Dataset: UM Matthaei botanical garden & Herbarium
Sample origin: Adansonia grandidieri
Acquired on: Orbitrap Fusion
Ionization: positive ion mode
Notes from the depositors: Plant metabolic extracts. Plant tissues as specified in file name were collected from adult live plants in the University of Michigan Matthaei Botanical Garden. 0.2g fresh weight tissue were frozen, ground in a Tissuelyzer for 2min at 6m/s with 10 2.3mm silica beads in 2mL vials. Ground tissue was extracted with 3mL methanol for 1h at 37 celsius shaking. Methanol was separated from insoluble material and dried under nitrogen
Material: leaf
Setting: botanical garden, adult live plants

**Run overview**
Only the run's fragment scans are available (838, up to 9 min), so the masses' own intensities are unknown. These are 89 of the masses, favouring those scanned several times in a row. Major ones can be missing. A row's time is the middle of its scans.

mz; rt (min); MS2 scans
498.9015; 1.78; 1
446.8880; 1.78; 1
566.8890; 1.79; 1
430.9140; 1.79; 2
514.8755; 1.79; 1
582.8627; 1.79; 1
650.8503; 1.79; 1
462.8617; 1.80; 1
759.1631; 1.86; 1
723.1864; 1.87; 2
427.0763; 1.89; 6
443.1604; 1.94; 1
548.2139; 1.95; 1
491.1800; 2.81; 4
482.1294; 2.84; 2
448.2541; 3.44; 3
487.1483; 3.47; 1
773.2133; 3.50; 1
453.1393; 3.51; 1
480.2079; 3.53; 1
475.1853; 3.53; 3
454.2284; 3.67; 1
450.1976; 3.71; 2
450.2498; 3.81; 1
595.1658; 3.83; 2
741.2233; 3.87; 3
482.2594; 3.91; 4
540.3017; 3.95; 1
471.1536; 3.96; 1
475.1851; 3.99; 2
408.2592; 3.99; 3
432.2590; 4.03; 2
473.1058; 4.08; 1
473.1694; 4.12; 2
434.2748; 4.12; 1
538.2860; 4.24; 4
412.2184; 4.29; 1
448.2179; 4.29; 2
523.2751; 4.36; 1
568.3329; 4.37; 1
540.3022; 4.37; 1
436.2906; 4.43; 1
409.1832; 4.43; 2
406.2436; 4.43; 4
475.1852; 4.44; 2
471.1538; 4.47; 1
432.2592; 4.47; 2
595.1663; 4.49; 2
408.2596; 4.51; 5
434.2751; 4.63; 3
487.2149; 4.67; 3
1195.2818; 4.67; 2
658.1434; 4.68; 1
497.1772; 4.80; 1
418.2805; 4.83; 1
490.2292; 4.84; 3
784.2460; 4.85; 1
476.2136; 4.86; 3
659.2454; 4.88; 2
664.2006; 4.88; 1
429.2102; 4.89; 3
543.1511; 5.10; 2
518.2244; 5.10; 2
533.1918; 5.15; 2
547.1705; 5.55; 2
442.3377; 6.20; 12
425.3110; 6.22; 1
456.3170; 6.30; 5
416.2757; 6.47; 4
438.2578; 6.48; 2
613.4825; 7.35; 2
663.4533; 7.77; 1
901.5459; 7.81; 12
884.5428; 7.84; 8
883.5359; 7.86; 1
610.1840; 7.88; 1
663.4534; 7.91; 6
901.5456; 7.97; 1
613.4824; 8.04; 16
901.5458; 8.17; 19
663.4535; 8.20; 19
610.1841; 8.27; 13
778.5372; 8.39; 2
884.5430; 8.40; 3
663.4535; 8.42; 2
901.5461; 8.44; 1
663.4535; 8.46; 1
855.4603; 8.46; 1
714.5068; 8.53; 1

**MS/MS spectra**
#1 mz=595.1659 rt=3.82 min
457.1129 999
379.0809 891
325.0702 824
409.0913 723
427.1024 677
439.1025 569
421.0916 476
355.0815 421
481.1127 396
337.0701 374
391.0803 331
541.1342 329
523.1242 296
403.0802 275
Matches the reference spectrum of Vicenin 2. Formula C27H30O15, ion [M+H]+, structure O=c1cc(-c2ccc(O)cc2)oc2c(C3OC(CO)C(O)C(O)C3O)c(O)c(C3OC(CO)C(O)C(O)C3O)c(O)c12.
Peak formulas, by exact mass:
  541.1342 C27H25O12+
  523.1242 C27H23O11+
  481.1127 C25H21O10+
  457.1129 C23H21O10+
  427.1024 C22H19O9+
  355.0815 C19H15O7+
  337.0701 C19H13O6+
  325.0702 C18H13O6+

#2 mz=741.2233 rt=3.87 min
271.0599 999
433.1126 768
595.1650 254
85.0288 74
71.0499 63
C33H41O19+; most likely C33H40O19 as [M+H]+. No structure assigned.
Peak formulas, by exact mass:
  595.1650 C27H31O15+
  433.1126 C21H21O10+
  271.0599 C15H11O5+
  85.0288 C4H5O2+
  71.0499 C4H7O+

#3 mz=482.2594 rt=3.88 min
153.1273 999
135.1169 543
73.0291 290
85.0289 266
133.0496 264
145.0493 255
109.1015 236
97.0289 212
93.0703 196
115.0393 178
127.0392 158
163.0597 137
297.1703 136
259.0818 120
Level 3: related to the [M+NH4]+ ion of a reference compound, CC(O)C=CC1C(C)CC(OC2OC(COC3OCC(O)(CO)C3O)C(O)C(O)C2O)CC1(C)C, with -C3H6 (-42.0470 Da). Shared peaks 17, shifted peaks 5. That gives C21H36O11 ([M+NH4]+). The scaffold is a hypothesis.
Peak formulas, by exact mass:
  259.0818 C11H15O7+
  163.0597 C6H11O5+
  153.1273 C10H17O+
  145.0493 C6H9O4+
  135.1169 C10H15+
  133.0496 C5H9O4+
  127.0392 C6H7O3+
  115.0393 C5H7O3+
  109.1015 C8H13+
  97.0289 C5H5O2+
  93.0703 C7H9+
  85.0289 C4H5O2+

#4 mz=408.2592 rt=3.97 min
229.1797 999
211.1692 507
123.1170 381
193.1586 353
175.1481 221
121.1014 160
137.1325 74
C19H38NO8+; most likely C19H34O8 as [M+NH4]+. No structure assigned.
Peak formulas, by exact mass:
  229.1797 C13H25O3+
  211.1692 C13H23O2+
  193.1586 C13H21O+
  175.1481 C13H19+
  137.1325 C10H17+
  123.1170 C9H15+
  121.1014 C9H13+

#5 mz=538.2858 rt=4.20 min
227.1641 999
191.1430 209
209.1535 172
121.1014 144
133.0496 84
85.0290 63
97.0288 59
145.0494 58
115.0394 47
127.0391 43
C24H44NO12+; most likely C24H40O12 as [M+NH4]+. No structure assigned.
Peak formulas, by exact mass:
  227.1641 C13H23O3+
  209.1535 C13H21O2+
  191.1430 C13H19O+
  145.0494 C6H9O4+
  133.0496 C5H9O4+
  127.0391 C6H7O3+
  121.1014 C9H13+
  115.0394 C5H7O3+
  97.0288 C5H5O2+
  85.0290 C4H5O2+

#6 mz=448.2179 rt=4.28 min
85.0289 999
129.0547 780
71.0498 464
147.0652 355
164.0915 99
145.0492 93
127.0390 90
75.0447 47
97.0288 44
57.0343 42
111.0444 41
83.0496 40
[M+NH4]+ of C20H30O10; a weak lead is CC1OC(OC2C(O)C(CO)OC(OCCc3ccccc3)C2O)C(O)C(O)C1O or something close to it. Likely class: Organooxygen compounds.
Peak formulas, by exact mass:
  164.0915 C6H14NO4+
  147.0652 C6H11O4+
  145.0492 C6H9O4+
  129.0547 C6H9O3+
  127.0390 C6H7O3+
  111.0444 C6H7O2+
  97.0288 C5H5O2+
  85.0289 C4H5O2+
  83.0496 C5H7O+
  75.0447 C3H7O2+
  71.0498 C4H7O+
  57.0343 C3H5O+

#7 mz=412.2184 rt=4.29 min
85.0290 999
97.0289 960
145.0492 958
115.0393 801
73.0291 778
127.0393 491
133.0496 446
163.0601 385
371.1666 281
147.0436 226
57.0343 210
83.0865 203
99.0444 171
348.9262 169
3-Hexenylvicianoside, CCC=CCCOC1OC(COC2OCC(O)C(O)C2O)C(O)C(O)C1O or a close isomer (C17H30O10, [M+NH4]+).
Peak formulas, by exact mass:
  163.0601 C6H11O5+
  147.0436 C9H7O2+
  145.0492 C6H9O4+
  133.0496 C5H9O4+
  127.0393 C6H7O3+
  115.0393 C5H7O3+
  99.0444 C5H7O2+
  97.0289 C5H5O2+
  85.0290 C4H5O2+
  83.0865 C6H11+
  73.0291 C3H5O2+
  57.0343 C3H5O+
Structure candidates for C17H30O10 [M+NH4]+, most likely first:
  3-Hexenylvicianoside, CCC=CCCOC1OC(COC2OCC(O)C(O)C2O)C(O)C(O)C1O, p=20%
  something else, p=80%

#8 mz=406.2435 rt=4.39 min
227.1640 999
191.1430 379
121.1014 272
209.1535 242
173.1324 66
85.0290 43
C19H36NO8+; most likely C19H32O8 as [M+NH4]+. No structure assigned.
Peak formulas, by exact mass:
  227.1640 C13H23O3+
  209.1535 C13H21O2+
  191.1430 C13H19O+
  173.1324 C13H17+
  121.1014 C9H13+
  85.0290 C4H5O2+

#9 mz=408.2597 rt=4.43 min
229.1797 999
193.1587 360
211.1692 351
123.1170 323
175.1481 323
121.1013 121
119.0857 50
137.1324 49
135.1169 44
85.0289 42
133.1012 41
C19H38NO8+; most likely C19H34O8 as [M+NH4]+. No structure assigned.
Peak formulas, by exact mass:
  229.1797 C13H25O3+
  211.1692 C13H23O2+
  193.1587 C13H21O+
  175.1481 C13H19+
  137.1324 C10H17+
  135.1169 C10H15+
  133.1012 C10H13+
  123.1170 C9H15+
  121.1013 C9H13+
  119.0857 C9H11+
  85.0289 C4H5O2+

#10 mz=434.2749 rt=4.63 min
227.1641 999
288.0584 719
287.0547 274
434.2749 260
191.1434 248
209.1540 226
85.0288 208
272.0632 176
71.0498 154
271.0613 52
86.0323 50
C21H40NO8+; most likely C21H36O8 as [M+NH4]+. No structure assigned. This scan alone may not settle the call.
Peak formulas, by exact mass:
  434.2749 precursor
  227.1641 C13H23O3+
  209.1540 C13H21O2+
  191.1434 C13H19O+
  85.0288 C4H5O2+
  71.0498 C4H7O+

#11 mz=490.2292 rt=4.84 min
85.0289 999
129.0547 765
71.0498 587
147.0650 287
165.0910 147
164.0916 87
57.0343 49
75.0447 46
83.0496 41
[M+NH4]+ of C22H32O11; a weak lead is Eugenol rutinoside, C=CCc1ccc(OC2OC(COC3OC(C)C(O)C(O)C3O)C(O)C(O)C2O)c(OC)c1 or something close to it.
Peak formulas, by exact mass:
  165.0910 C10H13O2+
  164.0916 C6H14NO4+
  147.0650 C6H11O4+
  129.0547 C6H9O3+
  85.0289 C4H5O2+
  83.0496 C5H7O+
  75.0447 C3H7O2+
  71.0498 C4H7O+
  57.0343 C3H5O+
Structure candidates for C22H32O11 [M+NH4]+, most likely first:
  Eugenol rutinoside, C=CCc1ccc(OC2OC(COC3OC(C)C(O)C(O)C3O)C(O)C(O)C2O)c(OC)c1, p=35%
  something else, p=65%

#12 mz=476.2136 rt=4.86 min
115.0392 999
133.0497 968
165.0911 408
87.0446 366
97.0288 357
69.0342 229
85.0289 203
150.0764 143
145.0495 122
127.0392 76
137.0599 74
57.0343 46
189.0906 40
Level 3: related to the [M+NH4]+ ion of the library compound, CC(C)=CCc1cc(OC2OC(COC3OCC(O)(CO)C3O)C(O)C(O)C2O)ccc1O, with -CH2 (-14.0157 Da). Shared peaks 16, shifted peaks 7. So [M+NH4]+ of C21H30O11. Reads as one CH2 fewer (demethylated form or lower homolog). The formula is firmer than the structure.
Peak formulas, by exact mass:
  189.0906 C12H13O2+
  165.0911 C10H13O2+
  150.0764 C5H12NO4+
  145.0495 C6H9O4+
  133.0497 C5H9O4+
  127.0392 C6H7O3+
  115.0392 C5H7O3+
  97.0288 C5H5O2+
  87.0446 C4H7O2+
  85.0289 C4H5O2+
  69.0342 C4H5O+
  57.0343 C3H5O+

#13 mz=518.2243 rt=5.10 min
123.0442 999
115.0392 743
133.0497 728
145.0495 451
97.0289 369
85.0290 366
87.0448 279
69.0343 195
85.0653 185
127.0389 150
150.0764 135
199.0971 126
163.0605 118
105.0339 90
C23H36NO12+; most likely C23H32O12 as [M+NH4]+. No structure assigned.
Peak formulas, by exact mass:
  199.0971 C10H15O4+
  163.0605 C6H11O5+
  150.0764 C5H12NO4+
  145.0495 C6H9O4+
  133.0497 C5H9O4+
  127.0389 C6H7O3+
  123.0442 C7H7O2+
  115.0392 C5H7O3+
  105.0339 C7H5O+
  97.0289 C5H5O2+
  87.0448 C4H7O2+
  85.0653 C5H9O+
  85.0290 C4H5O2+
  69.0343 C4H5O+

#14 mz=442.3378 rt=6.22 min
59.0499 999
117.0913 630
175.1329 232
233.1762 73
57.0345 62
[M+NH4]+ of C21H44O8, probably PPG (7), CC(O)COC(C)COC(C)COC(C)COC(C)COC(C)COC(C)CO.
Peak formulas, by exact mass:
  175.1329 C9H19O3+
  117.0913 C6H13O2+
  59.0499 C3H7O+
  57.0345 C3H5O+
Structure candidates for C21H44O8 [M+NH4]+, most likely first:
  PPG (7), CC(O)COC(C)COC(C)COC(C)COC(C)COC(C)COC(C)CO, p=86%
  CC(O)COCC(C)OCC(C)OCC(C)OCC(C)OCC(C)OCC(C)O, p=3%
  something else, p=11%

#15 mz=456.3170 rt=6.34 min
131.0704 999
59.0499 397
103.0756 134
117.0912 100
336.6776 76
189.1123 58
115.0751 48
C21H46NO9+; most likely C21H42O9 as [M+NH4]+. No structure assigned.
Peak formulas, by exact mass:
  189.1123 C9H17O4+
  131.0704 C6H11O3+
  117.0912 C6H13O2+
  115.0751 C6H11O2+
  103.0756 C5H11O2+
  59.0499 C3H7O+
Structure candidates for C21H42O9 [M+NH4]+, most likely first:
  CC(O)COC(C)COC(C)COC(C)COC(C)COC(C)COC(C)C(=O)O (in silico), p=15%
  CC(O)COC(C)COC(C)COC(C)COC(C)COC(C)COCCC(=O)O, p=5%
  something else, p=80%

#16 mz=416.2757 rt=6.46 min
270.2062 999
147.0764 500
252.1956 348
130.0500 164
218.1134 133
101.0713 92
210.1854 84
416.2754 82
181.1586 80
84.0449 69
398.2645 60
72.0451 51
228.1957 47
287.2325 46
C20H38N3O6+; most likely C20H37N3O6 as [M+H]+. No structure assigned.
Peak formulas, by exact mass:
  416.2754 precursor
  398.2645 C20H36N3O5+
  287.2325 C15H31N2O3+
  270.2062 C15H28NO3+
  252.1956 C15H26NO2+
  228.1957 C13H26NO2+
  218.1134 C8H16N3O4+
  210.1854 C13H24NO+
  181.1586 C12H21O+
  147.0764 C5H11N2O3+
  130.0500 C5H8NO3+
  101.0713 C4H9N2O+
  84.0449 C4H6NO+
  72.0451 C3H6NO+
Structure candidates for C20H37N3O6 [M+H]+, most likely first:
  CCCCCCCCCC(O)CC(=O)NCCC(=O)NC(CCC(N)=O)C(=O)O (in silico), p=17%
  something else, p=83%

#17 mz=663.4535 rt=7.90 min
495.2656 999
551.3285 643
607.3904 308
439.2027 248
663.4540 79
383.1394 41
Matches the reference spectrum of Tris(2,4-di-tert-butylphenyl)phosphate. Formula C42H63O4P, ion [M+H]+, structure CC(C)(C)c1ccc(OP(=O)(Oc2ccc(C(C)(C)C)cc2C(C)(C)C)Oc2ccc(C(C)(C)C)cc2C(C)(C)C)c(C(C)(C)C)c1. Isomers are not excluded.
Peak formulas, by exact mass:
  663.4540 precursor
  607.3904 C38H56O4P+
  551.3285 C34H48O4P+
  495.2656 C30H40O4P+
  439.2027 C26H32O4P+
  383.1394 C22H24O4P+

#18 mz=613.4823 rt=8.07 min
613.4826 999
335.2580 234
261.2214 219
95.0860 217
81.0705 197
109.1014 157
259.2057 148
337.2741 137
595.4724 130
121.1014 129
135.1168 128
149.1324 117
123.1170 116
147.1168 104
C39H65O5+; most likely C39H64O5 as [M+H]+. No structure assigned.
Peak formulas, by exact mass:
  613.4826 precursor
  595.4724 C39H63O4+
  337.2741 C21H37O3+
  335.2580 C21H35O3+
  261.2214 C18H29O+
  259.2057 C18H27O+
  149.1324 C11H17+
  147.1168 C11H15+
  135.1168 C10H15+
  123.1170 C9H15+
  121.1014 C9H13+
  109.1014 C8H13+
  95.0860 C7H11+
  81.0705 C6H9+

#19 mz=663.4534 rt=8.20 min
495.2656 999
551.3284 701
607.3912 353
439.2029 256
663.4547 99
Level 2: Tris(2,4-di-tert-butylphenyl)phosphate | C42H63O4P | [M+H]+ | c1(OP(=O)(Oc2ccc(C(C)(C)C)cc2C(C)(C)C)Oc2ccc(C(C)(C)C)cc2C(C)(C)C)ccc(C(C)(C)C)cc1C(C)(C)C A positional isomer or stereoisomer could give the same spectrum.
Peak formulas, by exact mass:
  663.4547 precursor
  607.3912 C38H56O4P+
  551.3284 C34H48O4P+
  495.2656 C30H40O4P+
  439.2029 C26H32O4P+

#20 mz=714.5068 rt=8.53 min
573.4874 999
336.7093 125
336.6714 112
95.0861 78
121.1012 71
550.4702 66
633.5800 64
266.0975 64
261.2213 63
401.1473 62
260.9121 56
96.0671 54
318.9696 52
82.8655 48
[M+H]+ of PE 34:3, C39H72NO8P (rule-based lipid annotation).
Peak formulas, by exact mass:
  573.4874 C37H65O4+
  261.2213 C18H29O+
  121.1012 C9H13+
  95.0861 C7H11+

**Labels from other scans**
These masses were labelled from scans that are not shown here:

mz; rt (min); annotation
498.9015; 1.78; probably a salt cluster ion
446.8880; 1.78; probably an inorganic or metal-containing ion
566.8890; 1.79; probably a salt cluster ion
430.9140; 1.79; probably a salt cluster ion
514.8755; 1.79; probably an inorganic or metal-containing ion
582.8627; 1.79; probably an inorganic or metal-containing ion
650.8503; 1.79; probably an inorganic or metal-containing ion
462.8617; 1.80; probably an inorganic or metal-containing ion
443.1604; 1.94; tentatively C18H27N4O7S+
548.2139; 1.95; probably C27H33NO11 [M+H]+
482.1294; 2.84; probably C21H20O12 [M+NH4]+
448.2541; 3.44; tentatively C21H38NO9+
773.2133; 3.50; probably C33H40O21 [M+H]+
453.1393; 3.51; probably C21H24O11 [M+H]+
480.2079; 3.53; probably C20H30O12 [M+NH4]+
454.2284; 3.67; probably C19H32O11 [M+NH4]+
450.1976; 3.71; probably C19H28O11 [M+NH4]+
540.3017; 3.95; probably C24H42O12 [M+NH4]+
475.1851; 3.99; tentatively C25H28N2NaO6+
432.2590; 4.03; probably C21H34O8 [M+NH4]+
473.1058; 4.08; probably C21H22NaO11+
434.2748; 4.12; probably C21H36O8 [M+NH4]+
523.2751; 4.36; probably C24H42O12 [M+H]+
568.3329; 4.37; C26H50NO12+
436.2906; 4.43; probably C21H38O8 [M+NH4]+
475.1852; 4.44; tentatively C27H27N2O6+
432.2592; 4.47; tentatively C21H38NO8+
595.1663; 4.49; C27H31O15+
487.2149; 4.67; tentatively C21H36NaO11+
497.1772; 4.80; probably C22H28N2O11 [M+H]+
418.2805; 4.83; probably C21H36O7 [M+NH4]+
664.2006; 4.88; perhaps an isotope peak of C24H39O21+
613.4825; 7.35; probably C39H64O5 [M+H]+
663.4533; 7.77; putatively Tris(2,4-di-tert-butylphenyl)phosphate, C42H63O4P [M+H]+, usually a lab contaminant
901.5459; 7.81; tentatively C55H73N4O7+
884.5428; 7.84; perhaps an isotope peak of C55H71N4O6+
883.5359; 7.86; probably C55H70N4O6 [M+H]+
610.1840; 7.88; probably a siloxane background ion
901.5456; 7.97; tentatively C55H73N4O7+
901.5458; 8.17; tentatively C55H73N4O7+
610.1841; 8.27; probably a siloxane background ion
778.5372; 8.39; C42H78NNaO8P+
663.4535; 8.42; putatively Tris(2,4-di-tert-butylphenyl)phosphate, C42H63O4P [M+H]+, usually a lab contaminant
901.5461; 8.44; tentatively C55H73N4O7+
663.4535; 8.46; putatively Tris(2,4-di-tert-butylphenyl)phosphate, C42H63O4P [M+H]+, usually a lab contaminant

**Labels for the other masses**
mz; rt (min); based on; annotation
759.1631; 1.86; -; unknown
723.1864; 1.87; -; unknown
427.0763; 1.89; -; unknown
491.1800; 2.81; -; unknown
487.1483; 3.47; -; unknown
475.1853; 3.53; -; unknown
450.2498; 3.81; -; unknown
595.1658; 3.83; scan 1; putatively Vicenin 2, C27H30O15 [M+H]+
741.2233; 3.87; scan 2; probably C33H40O19 [M+H]+
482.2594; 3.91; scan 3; probably C21H36O11 [M+NH4]+
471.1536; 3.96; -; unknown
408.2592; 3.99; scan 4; probably C19H34O8 [M+NH4]+
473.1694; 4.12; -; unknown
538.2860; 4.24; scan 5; probably C24H40O12 [M+NH4]+
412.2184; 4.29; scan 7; 3-Hexenylvicianoside or an isomer, C17H30O10 [M+NH4]+
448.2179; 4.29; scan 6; tentatively CC1OC(OC2C(O)C(CO)OC(OCCc3ccccc3)C2O)C(O)C(O)C1O or an isomer, C20H30O10 [M+NH4]+
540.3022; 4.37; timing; probably [M+NH4]+ of the molecule that gives 523.2751 (C24H42O12)
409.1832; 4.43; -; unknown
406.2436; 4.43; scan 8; probably C19H32O8 [M+NH4]+
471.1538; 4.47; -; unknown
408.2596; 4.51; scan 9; probably C19H34O8 [M+NH4]+
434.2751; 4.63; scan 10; probably C21H36O8 [M+NH4]+
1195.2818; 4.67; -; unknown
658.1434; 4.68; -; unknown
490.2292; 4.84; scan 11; tentatively Eugenol rutinoside or an isomer, C22H32O11 [M+NH4]+
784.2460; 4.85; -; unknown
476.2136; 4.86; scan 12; probably C21H30O11 [M+NH4]+
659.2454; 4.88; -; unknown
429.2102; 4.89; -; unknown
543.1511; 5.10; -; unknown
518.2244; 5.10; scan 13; probably C23H32O12 [M+NH4]+
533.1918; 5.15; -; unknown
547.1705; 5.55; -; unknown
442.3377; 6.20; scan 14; likely PPG (7), C21H44O8 [M+NH4]+, usually a lab contaminant
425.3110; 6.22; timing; probably [M+H]+ of the molecule that gives 442.3377 (likely PPG (7)), usually a lab contaminant
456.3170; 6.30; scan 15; probably C21H42O9 [M+NH4]+
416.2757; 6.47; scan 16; probably C20H37N3O6 [M+H]+
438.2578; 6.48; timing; probably [M+Na]+ of the molecule that gives 416.2757 (C20H37N3O6)
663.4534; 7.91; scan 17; putatively Tris(2,4-di-tert-butylphenyl)phosphate, C42H63O4P [M+H]+, usually a lab contaminant
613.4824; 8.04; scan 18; probably C39H64O5 [M+H]+
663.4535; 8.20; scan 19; putatively Tris(2,4-di-tert-butylphenyl)phosphate, C42H63O4P [M+H]+, usually a lab contaminant
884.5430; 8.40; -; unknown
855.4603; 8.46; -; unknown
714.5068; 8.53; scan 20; PE 34:3, C39H72NO8P [M+H]+

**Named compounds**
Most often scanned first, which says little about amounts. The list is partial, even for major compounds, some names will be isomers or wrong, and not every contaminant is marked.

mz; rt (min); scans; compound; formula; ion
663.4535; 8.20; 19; putatively Tris(2,4-di-tert-butylphenyl)phosphate, usually a lab contaminant; C42H63O4P; [M+H]+
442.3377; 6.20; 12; likely PPG (7), usually a lab contaminant; C21H44O8; [M+NH4]+
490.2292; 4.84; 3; tentatively Eugenol rutinoside or an isomer; C22H32O11; [M+NH4]+
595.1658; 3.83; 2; putatively Vicenin 2; C27H30O15; [M+H]+
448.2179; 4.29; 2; tentatively CC1OC(OC2C(O)C(CO)OC(OCCc3ccccc3)C2O)C(O)C(O)C1O or an isomer; C20H30O10; [M+NH4]+
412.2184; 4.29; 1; 3-Hexenylvicianoside or an isomer; C17H30O10; [M+NH4]+
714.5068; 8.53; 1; PE 34:3; C39H72NO8P; [M+H]+